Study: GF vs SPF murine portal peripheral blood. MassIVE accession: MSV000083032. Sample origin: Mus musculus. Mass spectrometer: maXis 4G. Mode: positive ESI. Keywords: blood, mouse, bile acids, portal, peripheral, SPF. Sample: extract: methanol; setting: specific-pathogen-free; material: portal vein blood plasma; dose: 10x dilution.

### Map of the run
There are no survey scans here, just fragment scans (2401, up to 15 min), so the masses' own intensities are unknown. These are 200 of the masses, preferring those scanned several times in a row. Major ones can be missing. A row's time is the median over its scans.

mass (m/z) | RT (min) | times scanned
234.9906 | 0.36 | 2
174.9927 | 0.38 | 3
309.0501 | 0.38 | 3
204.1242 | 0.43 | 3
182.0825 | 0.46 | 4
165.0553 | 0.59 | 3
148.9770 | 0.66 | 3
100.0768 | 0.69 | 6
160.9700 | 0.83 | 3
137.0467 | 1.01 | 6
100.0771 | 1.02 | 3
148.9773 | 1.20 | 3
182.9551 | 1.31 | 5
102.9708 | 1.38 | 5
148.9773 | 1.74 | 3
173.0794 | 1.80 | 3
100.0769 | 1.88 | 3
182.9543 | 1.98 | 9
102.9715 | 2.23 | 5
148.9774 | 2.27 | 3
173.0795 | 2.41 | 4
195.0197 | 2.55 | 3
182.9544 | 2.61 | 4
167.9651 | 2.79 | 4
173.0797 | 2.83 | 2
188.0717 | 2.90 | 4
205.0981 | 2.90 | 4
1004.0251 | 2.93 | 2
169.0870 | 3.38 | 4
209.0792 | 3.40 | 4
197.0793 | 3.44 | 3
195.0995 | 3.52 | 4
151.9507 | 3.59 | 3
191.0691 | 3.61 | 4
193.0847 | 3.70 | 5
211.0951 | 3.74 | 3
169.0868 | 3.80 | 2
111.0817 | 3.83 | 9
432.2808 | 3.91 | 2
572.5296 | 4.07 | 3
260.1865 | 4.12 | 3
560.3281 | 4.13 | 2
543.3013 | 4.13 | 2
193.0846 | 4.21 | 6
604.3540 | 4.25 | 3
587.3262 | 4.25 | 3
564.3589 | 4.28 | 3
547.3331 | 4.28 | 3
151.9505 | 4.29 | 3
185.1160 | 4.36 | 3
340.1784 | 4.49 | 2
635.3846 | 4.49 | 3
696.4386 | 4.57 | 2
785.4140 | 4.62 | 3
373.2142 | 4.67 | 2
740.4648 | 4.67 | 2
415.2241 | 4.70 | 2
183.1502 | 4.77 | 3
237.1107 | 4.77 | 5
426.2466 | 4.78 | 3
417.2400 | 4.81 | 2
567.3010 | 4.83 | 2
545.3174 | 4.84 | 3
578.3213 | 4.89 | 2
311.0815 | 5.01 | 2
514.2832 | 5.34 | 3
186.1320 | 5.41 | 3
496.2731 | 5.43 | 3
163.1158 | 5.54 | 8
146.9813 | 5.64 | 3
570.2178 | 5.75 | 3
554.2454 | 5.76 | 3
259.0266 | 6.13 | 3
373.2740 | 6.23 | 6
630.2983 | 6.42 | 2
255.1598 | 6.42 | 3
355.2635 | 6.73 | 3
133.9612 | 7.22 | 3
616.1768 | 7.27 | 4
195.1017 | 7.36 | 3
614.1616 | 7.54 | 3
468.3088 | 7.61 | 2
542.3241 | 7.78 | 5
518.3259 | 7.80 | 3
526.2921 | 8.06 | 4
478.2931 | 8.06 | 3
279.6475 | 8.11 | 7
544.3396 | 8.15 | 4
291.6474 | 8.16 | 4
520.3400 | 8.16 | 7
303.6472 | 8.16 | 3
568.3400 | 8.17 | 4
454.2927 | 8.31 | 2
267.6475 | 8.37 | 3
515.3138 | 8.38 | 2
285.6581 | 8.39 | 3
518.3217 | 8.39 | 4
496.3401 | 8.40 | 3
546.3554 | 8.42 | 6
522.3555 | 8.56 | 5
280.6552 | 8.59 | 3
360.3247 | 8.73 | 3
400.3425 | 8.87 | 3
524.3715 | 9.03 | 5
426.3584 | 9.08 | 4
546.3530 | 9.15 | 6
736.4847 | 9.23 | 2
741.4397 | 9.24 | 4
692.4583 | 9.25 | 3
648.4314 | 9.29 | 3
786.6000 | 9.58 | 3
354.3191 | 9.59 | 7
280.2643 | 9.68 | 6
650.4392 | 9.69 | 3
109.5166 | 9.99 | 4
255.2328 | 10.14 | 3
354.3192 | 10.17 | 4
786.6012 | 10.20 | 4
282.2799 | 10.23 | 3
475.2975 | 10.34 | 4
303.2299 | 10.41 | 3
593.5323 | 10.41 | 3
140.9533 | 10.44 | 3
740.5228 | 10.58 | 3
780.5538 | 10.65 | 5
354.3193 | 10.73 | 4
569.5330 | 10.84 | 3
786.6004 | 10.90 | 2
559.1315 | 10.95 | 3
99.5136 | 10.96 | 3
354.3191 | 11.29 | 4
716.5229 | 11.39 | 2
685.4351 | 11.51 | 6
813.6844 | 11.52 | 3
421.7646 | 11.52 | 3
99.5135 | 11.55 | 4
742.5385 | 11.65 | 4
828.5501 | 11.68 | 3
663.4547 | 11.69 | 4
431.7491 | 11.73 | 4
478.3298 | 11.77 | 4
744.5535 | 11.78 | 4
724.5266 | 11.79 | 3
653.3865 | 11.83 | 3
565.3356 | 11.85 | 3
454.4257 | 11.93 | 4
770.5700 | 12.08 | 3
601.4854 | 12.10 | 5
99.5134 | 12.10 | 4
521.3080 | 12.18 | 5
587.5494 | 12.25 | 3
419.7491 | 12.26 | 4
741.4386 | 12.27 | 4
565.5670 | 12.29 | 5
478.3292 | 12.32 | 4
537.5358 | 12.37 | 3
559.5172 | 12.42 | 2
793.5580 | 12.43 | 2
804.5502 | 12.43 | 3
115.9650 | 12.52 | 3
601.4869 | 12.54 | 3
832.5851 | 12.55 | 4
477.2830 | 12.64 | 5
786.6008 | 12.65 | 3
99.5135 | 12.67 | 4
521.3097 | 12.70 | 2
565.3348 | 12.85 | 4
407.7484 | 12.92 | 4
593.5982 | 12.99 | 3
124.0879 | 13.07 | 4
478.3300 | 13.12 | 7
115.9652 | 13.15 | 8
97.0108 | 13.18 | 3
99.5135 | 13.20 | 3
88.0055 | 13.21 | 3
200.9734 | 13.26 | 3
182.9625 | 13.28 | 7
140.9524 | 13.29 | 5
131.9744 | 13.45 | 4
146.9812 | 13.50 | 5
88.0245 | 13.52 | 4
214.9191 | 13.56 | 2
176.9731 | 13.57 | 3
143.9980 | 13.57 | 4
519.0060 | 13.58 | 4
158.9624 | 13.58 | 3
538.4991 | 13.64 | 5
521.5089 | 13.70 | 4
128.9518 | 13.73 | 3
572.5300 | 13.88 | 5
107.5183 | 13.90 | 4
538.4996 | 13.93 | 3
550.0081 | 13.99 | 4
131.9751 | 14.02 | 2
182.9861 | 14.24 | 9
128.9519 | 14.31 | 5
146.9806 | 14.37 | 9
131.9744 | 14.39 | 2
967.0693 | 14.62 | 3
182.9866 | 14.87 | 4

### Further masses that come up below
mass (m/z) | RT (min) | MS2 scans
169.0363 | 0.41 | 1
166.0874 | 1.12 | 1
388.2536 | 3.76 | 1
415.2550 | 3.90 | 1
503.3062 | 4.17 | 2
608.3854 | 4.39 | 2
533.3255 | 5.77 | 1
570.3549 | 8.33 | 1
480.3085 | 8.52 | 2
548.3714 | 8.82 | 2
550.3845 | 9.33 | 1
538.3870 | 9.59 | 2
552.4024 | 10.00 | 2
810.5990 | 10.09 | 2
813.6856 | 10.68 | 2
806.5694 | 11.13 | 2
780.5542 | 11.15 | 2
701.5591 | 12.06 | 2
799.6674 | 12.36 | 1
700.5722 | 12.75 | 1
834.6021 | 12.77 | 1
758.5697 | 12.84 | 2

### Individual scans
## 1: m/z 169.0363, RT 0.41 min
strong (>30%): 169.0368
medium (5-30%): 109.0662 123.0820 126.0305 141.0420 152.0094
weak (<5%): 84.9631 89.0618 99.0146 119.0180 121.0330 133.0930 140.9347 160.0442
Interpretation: Losses from the precursor: CO to 141.0420, HNCO to 126.0305. [M+H]+ of C5H4N4O3, probably Uric acid, O=c1[nH]c(=O)c2[nH]c(O)nc2[nH]1. Confidence 0.71.
Ranked candidates for C5H4N4O3 [M+H]+: Uric acid, O=c1[nH]c(=O)c2[nH]c(O)nc2[nH]1 (0.71); something else (0.29)

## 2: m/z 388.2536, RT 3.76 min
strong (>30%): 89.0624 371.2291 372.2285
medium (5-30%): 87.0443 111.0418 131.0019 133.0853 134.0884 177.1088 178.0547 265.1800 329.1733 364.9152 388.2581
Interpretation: Losses from the precursor: NH3 to 371.2291. Fragments: 371.2291 C16H35O9+, 87.0443 C4H7O2+. [M+NH4]+ of C16H34O9, probably Octaethylene glycol, OCCOCCOCCOCCOCCOCCOCCOCCO.

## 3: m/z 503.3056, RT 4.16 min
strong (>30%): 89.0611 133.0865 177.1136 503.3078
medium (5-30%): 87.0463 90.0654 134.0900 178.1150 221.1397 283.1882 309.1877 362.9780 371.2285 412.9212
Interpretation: [M+H]+ of C22H46O12, probably undecaethylene glycol, OCCOCCOCCOCCOCCOCCOCCOCCOCCOCCOCCO. Confidence 0.78. Likely class: Organooxygen compounds. This scan alone may not settle the call.
Ranked candidates for C22H46O12 [M+H]+: undecaethylene glycol, OCCOCCOCCOCCOCCOCCOCCOCCOCCOCCOCCO (0.78); something else (0.22)

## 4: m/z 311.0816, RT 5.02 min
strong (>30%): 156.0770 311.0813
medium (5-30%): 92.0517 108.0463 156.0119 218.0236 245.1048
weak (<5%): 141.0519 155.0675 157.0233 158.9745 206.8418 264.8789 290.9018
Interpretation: Fragments: 156.0770 C6H10N3O2+, 156.0119 C6H6NO2S+. Formula C12H14N4O4S, ion [M+H]+. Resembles Sulfadimethoxine (c1c(NS(=O)(=O)c2ccc(N)cc2)nc(OC)nc1OC) but not peak for peak; possibly an isomer. Could also be Sulfadoxine (COc1ncnc(NS(=O)(=O)c2ccc(N)cc2)c1OC).

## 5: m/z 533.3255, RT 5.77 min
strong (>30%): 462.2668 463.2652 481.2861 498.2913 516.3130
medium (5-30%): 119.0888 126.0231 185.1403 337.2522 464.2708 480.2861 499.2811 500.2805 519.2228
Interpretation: Losses from the precursor: H2O + NH3 to 498.2913. Assigned product ions: 498.2913 C26H44NO6S+, 463.2652 C25H39N2O4S+, 126.0231 C2H8NO3S+, 119.0888 C6H15S+. [M+NH4]+ of C26H45NO7S; a weak lead is Taurocholic acid, CC(CCC(=O)NCCS(=O)(=O)O)C1CCC2C3C(O)CC4CC(O)CCC4(C)C3CC(O)C12C or something close to it. Confidence 0.58. Likely class: Steroids and steroid derivatives.
Ranked candidates for C26H45NO7S [M+NH4]+: CC(CCC(=O)NCCS(=O)(=O)O)C1CCC2C3(O)CCC4CC(O)CCC4(C)C3CC(O)C12C (0.05); CC(CCC(=O)NCCS(=O)(=O)O)C1CCC2C3CC(O)C4CC(O)CCC4(C)C3CC(O)C12C (0.05); Taurocholic acid, CC(CCC(=O)NCCS(=O)(=O)O)C1CCC2C3C(O)CC4CC(O)CCC4(C)C3CC(O)C12C (0.05); something else (0.85)

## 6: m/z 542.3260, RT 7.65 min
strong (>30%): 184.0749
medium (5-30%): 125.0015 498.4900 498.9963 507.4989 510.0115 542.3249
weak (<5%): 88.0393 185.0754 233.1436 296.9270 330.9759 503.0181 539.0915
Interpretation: Assigned ions: 184.0749 C5H15NO4P+, 125.0015 C2H6O4P+. [M+H]+ of LPC 20:5, C28H48NO7P (rule-based lipid annotation).

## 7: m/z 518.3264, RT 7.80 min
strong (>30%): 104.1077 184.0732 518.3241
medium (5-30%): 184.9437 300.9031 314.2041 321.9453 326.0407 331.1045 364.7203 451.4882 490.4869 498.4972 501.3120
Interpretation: Fragments are those of a lysophosphatidylcholine. Mass fits LPC 18:3, C26H48NO7P, as [M+H]+. Double-bond position and branching are not determined.

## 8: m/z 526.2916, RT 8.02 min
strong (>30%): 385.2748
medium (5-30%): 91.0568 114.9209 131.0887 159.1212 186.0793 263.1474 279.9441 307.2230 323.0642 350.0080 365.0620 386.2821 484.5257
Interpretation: Fragments are those of a lysophosphatidylethanolamine. Mass fits LPE 22:6, C27H44NO7P, as [M+H]+.

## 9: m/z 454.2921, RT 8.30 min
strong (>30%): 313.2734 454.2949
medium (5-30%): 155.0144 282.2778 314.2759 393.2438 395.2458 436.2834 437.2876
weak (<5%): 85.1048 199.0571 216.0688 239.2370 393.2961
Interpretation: Fragment formulas: 436.2834 C21H43NO6P+, 393.2438 C19H38O6P+. Level 3: LPE 16:0 | C21H44NO7P | [M+H]+.

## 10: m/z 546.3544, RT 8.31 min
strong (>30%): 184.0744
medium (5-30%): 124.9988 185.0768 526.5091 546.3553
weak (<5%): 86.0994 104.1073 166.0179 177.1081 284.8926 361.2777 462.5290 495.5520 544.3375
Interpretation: Fragments are those of a lysophosphatidylcholine. Mass fits LPC 20:3, C28H52NO7P, as [M+H]+. Double-bond position and branching are not determined.

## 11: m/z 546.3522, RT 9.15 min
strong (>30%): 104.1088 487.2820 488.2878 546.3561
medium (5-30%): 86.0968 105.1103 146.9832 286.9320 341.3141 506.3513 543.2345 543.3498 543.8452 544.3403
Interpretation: Losses from the precursor: C3H9N to 487.2820. Fragment formulas: 487.2820 C23H45NaO7P+, 146.9832 C2H5NaO4P+, 86.0968 C5H12N+. A weak lead: LPC 18:0, C26H54NO7P, [M+Na]+. Confidence 0.69.

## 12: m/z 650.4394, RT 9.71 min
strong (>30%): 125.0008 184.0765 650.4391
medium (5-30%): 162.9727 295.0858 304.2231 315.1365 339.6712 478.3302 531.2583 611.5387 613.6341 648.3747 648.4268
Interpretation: Peaks explained: 478.3302 C24H49NO6P+, 315.1365 C15H24O5P+, 184.0765 C12H10NO+, 125.0008 C2H6O4P+. Likely the lipid PC 25:1;O (C33H64NO9P, [M+H]+). Confidence 0.75.

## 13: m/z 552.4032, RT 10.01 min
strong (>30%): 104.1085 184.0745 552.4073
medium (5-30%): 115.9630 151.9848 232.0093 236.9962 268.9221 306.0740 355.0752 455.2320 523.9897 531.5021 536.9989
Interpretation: Fragment formulas: 184.0745 C5H15NO4P+, 104.1085 C5H14NO+. lysophosphatidylcholine; LPC 20:0; C28H58NO7P; [M+H]+.

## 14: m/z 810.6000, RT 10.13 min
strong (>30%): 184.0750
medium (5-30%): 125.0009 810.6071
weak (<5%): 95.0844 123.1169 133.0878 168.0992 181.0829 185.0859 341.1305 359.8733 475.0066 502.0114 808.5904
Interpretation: Peaks explained: 184.0750 C5H15NO4P+, 125.0009 C2H6O4P+. Fragments are those of a phosphatidylcholine. Mass fits PC 38:4, C46H84NO8P, as [M+H]+. Only the total of carbons and double bonds is known.

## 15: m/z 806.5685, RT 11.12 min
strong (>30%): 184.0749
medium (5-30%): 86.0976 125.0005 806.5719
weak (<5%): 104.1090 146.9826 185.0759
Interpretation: Assigned ions: 184.0749 C5H15NO4P+, 125.0005 C2H6O4P+, 86.0976 C5H12N+. [M+H]+ of PC 38:6, C46H80NO8P. Confidence 0.94.

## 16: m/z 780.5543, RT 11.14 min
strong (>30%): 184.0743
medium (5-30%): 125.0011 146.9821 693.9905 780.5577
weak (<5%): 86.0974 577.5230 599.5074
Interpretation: Fragments: 184.0743 C5H15NO4P+, 125.0011 C2H6O4P+. [M+H]+ of PC 36:5, C44H78NO8P. Confidence 0.94.

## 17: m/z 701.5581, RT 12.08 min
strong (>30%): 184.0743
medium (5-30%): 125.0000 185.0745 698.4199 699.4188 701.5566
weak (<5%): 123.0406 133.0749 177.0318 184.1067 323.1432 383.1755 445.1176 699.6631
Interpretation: Peaks explained: 184.0743 C5H15NO4P+, 125.0000 C2H6O4P+. sphingomyelin; SM 34:2;O2; C39H77N2O6P; [M+H]+.

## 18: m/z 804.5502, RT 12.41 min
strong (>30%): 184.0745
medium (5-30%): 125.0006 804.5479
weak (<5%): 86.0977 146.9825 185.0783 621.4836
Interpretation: Peaks explained: 184.0745 C5H15NO4P+, 125.0006 C2H6O4P+. [M+H]+ of PC 38:7, C46H78NO8P. Confidence 1.00.

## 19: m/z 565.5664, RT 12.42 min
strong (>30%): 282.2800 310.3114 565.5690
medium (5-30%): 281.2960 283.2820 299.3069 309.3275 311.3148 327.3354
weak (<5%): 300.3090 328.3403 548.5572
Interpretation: Likely N-[2-(hexadecanoylamino)ethyl]octadecanamide, CCCCCCCCCCCCCCCCCC(=O)NCCNC(=O)CCCCCCCCCCCCCCC or a close isomer (C36H72N2O2, [M+H]+). Confidence 0.73.

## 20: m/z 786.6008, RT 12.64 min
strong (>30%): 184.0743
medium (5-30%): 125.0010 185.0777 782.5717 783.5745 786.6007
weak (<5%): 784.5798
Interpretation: Fragments are those of a phosphatidylcholine. Mass fits PC 36:2, C44H84NO8P, as [M+H]+.

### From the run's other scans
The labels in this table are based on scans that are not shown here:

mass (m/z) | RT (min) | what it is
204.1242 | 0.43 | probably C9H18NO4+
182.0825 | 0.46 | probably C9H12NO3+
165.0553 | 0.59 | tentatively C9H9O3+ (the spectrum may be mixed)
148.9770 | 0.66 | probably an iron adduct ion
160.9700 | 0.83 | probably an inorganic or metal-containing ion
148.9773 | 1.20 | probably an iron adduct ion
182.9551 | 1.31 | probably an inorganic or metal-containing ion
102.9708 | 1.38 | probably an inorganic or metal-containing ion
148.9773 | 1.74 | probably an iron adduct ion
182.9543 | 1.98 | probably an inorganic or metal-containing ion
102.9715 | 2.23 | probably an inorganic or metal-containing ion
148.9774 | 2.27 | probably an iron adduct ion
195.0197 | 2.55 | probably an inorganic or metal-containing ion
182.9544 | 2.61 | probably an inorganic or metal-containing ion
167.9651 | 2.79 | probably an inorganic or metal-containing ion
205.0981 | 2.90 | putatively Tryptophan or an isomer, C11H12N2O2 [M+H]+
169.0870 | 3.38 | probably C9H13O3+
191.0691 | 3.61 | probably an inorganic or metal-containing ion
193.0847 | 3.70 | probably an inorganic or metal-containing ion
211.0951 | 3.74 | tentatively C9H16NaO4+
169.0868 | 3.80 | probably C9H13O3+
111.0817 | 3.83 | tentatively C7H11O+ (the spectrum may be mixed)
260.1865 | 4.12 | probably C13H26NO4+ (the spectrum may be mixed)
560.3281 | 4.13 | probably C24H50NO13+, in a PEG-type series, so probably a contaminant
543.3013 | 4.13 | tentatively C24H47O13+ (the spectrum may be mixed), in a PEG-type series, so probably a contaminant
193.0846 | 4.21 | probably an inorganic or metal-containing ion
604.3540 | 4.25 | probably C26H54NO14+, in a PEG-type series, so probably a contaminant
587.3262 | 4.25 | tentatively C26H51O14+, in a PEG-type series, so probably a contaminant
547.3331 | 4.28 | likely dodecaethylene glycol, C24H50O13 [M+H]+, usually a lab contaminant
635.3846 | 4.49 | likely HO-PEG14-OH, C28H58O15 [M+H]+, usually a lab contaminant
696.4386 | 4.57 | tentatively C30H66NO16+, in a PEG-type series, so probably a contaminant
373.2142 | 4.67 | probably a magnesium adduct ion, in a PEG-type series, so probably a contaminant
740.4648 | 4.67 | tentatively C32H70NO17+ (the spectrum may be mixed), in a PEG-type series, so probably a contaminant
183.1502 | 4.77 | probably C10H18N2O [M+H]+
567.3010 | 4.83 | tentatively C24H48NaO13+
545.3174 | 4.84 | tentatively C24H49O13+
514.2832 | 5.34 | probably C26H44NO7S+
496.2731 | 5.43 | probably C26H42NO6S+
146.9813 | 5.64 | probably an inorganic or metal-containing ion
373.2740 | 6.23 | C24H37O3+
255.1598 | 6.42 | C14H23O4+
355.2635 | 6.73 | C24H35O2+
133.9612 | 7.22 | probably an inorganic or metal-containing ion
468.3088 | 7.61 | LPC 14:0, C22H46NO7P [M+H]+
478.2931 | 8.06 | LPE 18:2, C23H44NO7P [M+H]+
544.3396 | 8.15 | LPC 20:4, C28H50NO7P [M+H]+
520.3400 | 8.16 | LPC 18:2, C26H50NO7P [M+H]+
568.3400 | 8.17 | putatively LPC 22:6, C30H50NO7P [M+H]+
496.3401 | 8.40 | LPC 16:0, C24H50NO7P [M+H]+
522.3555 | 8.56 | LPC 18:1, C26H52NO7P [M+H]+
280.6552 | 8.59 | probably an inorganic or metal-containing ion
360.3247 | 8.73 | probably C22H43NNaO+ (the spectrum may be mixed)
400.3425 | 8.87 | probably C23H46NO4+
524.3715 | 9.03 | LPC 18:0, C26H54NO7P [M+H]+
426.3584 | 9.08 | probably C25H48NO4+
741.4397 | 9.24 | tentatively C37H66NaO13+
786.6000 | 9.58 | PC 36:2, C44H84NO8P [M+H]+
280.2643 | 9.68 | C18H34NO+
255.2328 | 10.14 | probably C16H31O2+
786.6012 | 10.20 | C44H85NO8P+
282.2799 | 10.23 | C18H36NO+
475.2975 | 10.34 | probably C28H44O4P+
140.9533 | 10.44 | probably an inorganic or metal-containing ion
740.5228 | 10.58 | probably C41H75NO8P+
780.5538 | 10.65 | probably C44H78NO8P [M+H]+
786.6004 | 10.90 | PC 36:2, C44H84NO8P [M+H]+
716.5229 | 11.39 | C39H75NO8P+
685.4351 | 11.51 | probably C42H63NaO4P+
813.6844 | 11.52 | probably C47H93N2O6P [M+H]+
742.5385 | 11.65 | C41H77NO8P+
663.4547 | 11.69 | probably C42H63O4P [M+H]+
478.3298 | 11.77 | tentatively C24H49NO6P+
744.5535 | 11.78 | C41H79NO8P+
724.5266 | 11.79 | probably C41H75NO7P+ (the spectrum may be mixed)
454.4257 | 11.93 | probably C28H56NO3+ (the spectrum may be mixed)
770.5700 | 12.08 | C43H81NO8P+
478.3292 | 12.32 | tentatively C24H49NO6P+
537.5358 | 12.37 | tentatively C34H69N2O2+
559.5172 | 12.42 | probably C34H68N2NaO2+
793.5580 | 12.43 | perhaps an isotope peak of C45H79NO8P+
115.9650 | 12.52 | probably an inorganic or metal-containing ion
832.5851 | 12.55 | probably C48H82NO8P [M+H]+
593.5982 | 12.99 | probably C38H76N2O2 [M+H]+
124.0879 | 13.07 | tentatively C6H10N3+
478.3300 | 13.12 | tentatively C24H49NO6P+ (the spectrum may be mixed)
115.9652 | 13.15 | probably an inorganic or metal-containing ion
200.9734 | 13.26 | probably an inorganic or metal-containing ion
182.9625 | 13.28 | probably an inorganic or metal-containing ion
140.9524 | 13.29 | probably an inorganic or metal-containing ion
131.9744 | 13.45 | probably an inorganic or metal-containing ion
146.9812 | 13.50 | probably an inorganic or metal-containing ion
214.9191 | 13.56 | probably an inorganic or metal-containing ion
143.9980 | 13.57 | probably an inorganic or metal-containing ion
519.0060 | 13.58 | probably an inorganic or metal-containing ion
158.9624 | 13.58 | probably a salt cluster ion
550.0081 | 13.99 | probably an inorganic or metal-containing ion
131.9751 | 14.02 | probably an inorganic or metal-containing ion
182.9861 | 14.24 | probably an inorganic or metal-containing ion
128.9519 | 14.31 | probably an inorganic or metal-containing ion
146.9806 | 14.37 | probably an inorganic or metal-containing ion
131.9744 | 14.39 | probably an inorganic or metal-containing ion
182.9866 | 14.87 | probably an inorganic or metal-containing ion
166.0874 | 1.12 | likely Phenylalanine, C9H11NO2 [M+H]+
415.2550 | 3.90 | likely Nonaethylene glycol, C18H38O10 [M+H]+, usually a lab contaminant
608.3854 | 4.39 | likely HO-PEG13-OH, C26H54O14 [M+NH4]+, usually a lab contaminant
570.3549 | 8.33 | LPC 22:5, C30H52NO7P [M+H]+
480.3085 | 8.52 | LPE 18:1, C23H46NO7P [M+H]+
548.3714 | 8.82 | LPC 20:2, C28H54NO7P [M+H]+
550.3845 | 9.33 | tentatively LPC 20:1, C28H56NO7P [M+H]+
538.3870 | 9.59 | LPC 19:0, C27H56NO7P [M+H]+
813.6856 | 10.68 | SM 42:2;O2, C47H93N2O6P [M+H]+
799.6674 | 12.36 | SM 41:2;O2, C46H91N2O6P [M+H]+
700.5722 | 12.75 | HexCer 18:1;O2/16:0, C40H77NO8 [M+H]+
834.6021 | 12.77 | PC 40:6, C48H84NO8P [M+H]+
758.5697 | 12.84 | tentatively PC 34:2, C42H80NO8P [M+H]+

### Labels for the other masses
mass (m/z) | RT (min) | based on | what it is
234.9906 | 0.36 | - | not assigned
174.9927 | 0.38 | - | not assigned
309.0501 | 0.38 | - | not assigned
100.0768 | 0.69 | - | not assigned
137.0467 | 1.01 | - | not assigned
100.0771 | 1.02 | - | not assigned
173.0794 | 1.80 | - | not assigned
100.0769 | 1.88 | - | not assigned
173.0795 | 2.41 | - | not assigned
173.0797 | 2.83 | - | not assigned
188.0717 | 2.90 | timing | probably [M+H-NH3]+ of the molecule that gives 205.0981 (putatively Tryptophan or an isomer)
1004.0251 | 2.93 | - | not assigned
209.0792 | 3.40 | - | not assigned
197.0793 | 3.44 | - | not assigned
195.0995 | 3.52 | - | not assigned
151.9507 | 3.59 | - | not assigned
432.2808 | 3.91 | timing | probably [M+NH4]+ of the molecule that gives 415.2550 (likely Nonaethylene glycol), usually a lab contaminant
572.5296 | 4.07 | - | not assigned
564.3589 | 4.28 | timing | probably [M+NH4]+ of the molecule that gives 547.3331 (likely dodecaethylene glycol), usually a lab contaminant
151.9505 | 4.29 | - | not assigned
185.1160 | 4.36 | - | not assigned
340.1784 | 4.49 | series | likely a PEG-type polymer or detergent, one of a series with steps of C2H4O
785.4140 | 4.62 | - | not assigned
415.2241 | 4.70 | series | likely a PEG-type polymer or detergent, one of a series with steps of C2H4O
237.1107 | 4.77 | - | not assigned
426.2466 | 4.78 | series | likely a PEG-type polymer or detergent, one of a series with steps of C2H4O
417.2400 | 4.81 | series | likely a PEG-type polymer or detergent, one of a series with steps of C2H4O
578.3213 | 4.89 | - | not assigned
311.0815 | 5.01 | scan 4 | tentatively Sulfadimethoxine or an isomer, C12H14N4O4S [M+H]+, often an added standard
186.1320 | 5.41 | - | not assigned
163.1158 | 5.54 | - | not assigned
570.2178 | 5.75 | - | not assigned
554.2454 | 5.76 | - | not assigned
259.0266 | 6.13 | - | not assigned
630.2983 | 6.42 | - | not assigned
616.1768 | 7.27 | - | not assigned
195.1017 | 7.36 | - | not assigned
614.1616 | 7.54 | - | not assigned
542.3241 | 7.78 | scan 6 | LPC 20:5, C28H48NO7P [M+H]+
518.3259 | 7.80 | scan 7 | LPC 18:3, C26H48NO7P [M+H]+
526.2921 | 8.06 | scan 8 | LPE 22:6, C27H44NO7P [M+H]+
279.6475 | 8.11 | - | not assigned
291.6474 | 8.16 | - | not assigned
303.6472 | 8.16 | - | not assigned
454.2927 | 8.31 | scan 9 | LPE 16:0, C21H44NO7P [M+H]+
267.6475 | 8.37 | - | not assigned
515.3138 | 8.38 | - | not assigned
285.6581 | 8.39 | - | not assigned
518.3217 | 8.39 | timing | probably [M+Na]+ of the molecule that gives 496.3401 (LPC 16:0)
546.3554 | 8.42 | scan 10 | LPC 20:3, C28H52NO7P [M+H]+
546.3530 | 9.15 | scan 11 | tentatively LPC 18:0, C26H54NO7P [M+Na]+
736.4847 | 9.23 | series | likely a PEG-type polymer or detergent, one of a series with steps of C2H4O
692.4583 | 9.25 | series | likely a PEG-type polymer or detergent, one of a series with steps of C2H4O
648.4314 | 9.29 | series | likely a PEG-type polymer or detergent, one of a series with steps of C2H4O
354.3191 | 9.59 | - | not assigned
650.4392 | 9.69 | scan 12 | likely PC 25:1;O, C33H64NO9P [M+H]+
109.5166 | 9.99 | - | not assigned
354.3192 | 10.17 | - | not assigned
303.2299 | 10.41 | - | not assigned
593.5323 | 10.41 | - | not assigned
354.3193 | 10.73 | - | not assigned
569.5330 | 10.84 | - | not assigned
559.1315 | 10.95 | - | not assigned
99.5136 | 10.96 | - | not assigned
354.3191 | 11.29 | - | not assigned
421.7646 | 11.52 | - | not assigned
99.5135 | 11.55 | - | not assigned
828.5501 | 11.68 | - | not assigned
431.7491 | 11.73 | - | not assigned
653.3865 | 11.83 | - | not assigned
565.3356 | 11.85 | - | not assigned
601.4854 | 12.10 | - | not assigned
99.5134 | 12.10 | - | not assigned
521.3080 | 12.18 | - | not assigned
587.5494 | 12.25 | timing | probably [M+Na]+ of the molecule that gives 565.5670 (likely N-[2-(hexadecanoylamino)ethyl]octadecanamide or an isomer), usually a lab contaminant
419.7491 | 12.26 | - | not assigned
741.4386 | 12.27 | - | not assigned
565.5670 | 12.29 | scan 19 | likely N-[2-(hexadecanoylamino)ethyl]octadecanamide or an isomer, C36H72N2O2 [M+H]+, usually a lab contaminant
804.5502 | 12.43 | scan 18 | PC 38:7, C46H78NO8P [M+H]+
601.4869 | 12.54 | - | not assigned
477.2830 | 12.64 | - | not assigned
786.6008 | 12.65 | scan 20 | PC 36:2, C44H84NO8P [M+H]+
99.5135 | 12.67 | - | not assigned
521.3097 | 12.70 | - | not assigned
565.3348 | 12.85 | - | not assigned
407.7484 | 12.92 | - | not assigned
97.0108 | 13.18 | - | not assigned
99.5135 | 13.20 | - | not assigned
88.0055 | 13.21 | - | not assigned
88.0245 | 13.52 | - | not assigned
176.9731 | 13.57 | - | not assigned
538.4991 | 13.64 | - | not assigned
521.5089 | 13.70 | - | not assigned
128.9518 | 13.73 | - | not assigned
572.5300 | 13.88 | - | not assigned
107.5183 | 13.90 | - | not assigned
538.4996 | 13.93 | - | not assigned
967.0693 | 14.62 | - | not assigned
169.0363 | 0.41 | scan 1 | likely Uric acid, C5H4N4O3 [M+H]+
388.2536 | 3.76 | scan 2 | likely Octaethylene glycol, C16H34O9 [M+NH4]+, usually a lab contaminant
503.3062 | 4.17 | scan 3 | likely undecaethylene glycol, C22H46O12 [M+H]+, usually a lab contaminant
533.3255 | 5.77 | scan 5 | tentatively Taurocholic acid or an isomer, C26H45NO7S [M+NH4]+
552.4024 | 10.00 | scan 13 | LPC 20:0, C28H58NO7P [M+H]+
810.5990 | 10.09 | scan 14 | PC 38:4, C46H84NO8P [M+H]+
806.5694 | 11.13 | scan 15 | PC 38:6, C46H80NO8P [M+H]+
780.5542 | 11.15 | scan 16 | PC 36:5, C44H78NO8P [M+H]+
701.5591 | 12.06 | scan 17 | SM 34:2;O2, C39H77N2O6P [M+H]+

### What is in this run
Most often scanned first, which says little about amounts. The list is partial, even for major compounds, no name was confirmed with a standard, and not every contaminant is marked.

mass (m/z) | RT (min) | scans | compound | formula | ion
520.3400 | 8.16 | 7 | LPC 18:2 | C26H50NO7P | [M+H]+
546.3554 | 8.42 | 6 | LPC 20:3 | C28H52NO7P | [M+H]+
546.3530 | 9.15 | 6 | tentatively LPC 18:0 | C26H54NO7P | [M+Na]+
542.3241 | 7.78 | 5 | LPC 20:5 | C28H48NO7P | [M+H]+
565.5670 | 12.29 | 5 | likely N-[2-(hexadecanoylamino)ethyl]octadecanamide or an isomer, usually a lab contaminant | C36H72N2O2 | [M+H]+
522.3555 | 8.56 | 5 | LPC 18:1 | C26H52NO7P | [M+H]+
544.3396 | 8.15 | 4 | LPC 20:4 | C28H50NO7P | [M+H]+
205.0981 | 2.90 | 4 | putatively Tryptophan or an isomer | C11H12N2O2 | [M+H]+
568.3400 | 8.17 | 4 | putatively LPC 22:6 | C30H50NO7P | [M+H]+
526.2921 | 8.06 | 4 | LPE 22:6 | C27H44NO7P | [M+H]+
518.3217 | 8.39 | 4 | LPC 16:0 | C24H50NO7P | probably [M+Na]+
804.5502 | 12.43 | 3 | PC 38:7 | C46H78NO8P | [M+H]+
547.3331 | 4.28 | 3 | likely dodecaethylene glycol, usually a lab contaminant | C24H50O13 | [M+H]+
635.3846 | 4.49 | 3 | likely HO-PEG14-OH, usually a lab contaminant | C28H58O15 | [M+H]+
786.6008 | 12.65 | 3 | PC 36:2 | C44H84NO8P | [M+H]+
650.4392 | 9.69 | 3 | likely PC 25:1;O | C33H64NO9P | [M+H]+
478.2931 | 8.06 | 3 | LPE 18:2 | C23H44NO7P | [M+H]+
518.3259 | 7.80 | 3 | LPC 18:3 | C26H48NO7P | [M+H]+
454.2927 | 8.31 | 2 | LPE 16:0 | C21H44NO7P | [M+H]+
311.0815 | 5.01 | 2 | tentatively Sulfadimethoxine or an isomer, often an added standard | C12H14N4O4S | [M+H]+
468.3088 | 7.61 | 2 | LPC 14:0 | C22H46NO7P | [M+H]+
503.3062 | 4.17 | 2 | likely undecaethylene glycol, usually a lab contaminant | C22H46O12 | [M+H]+
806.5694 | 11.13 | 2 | PC 38:6 | C46H80NO8P | [M+H]+
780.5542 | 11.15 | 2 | PC 36:5 | C44H78NO8P | [M+H]+
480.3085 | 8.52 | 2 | LPE 18:1 | C23H46NO7P | [M+H]+
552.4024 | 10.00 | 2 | LPC 20:0 | C28H58NO7P | [M+H]+
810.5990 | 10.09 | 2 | PC 38:4 | C46H84NO8P | [M+H]+
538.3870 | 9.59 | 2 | LPC 19:0 | C27H56NO7P | [M+H]+
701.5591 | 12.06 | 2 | SM 34:2;O2 | C39H77N2O6P | [M+H]+
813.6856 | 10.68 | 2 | SM 42:2;O2 | C47H93N2O6P | [M+H]+
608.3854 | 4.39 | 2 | likely HO-PEG13-OH, usually a lab contaminant | C26H54O14 | [M+NH4]+
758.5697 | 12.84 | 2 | tentatively PC 34:2 | C42H80NO8P | [M+H]+
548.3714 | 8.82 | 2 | LPC 20:2 | C28H54NO7P | [M+H]+
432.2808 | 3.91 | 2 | likely Nonaethylene glycol, usually a lab contaminant | C18H38O10 | probably [M+NH4]+
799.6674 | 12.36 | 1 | SM 41:2;O2 | C46H91N2O6P | [M+H]+
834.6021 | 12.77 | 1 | PC 40:6 | C48H84NO8P | [M+H]+
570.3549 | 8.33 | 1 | LPC 22:5 | C30H52NO7P | [M+H]+
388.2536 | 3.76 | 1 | likely Octaethylene glycol, usually a lab contaminant | C16H34O9 | [M+NH4]+
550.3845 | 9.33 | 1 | tentatively LPC 20:1 | C28H56NO7P | [M+H]+
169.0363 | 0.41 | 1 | likely Uric acid | C5H4N4O3 | [M+H]+
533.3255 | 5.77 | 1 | tentatively Taurocholic acid or an isomer | C26H45NO7S | [M+NH4]+
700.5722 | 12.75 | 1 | HexCer 18:1;O2/16:0 | C40H77NO8 | [M+H]+
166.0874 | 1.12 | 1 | likely Phenylalanine | C9H11NO2 | [M+H]+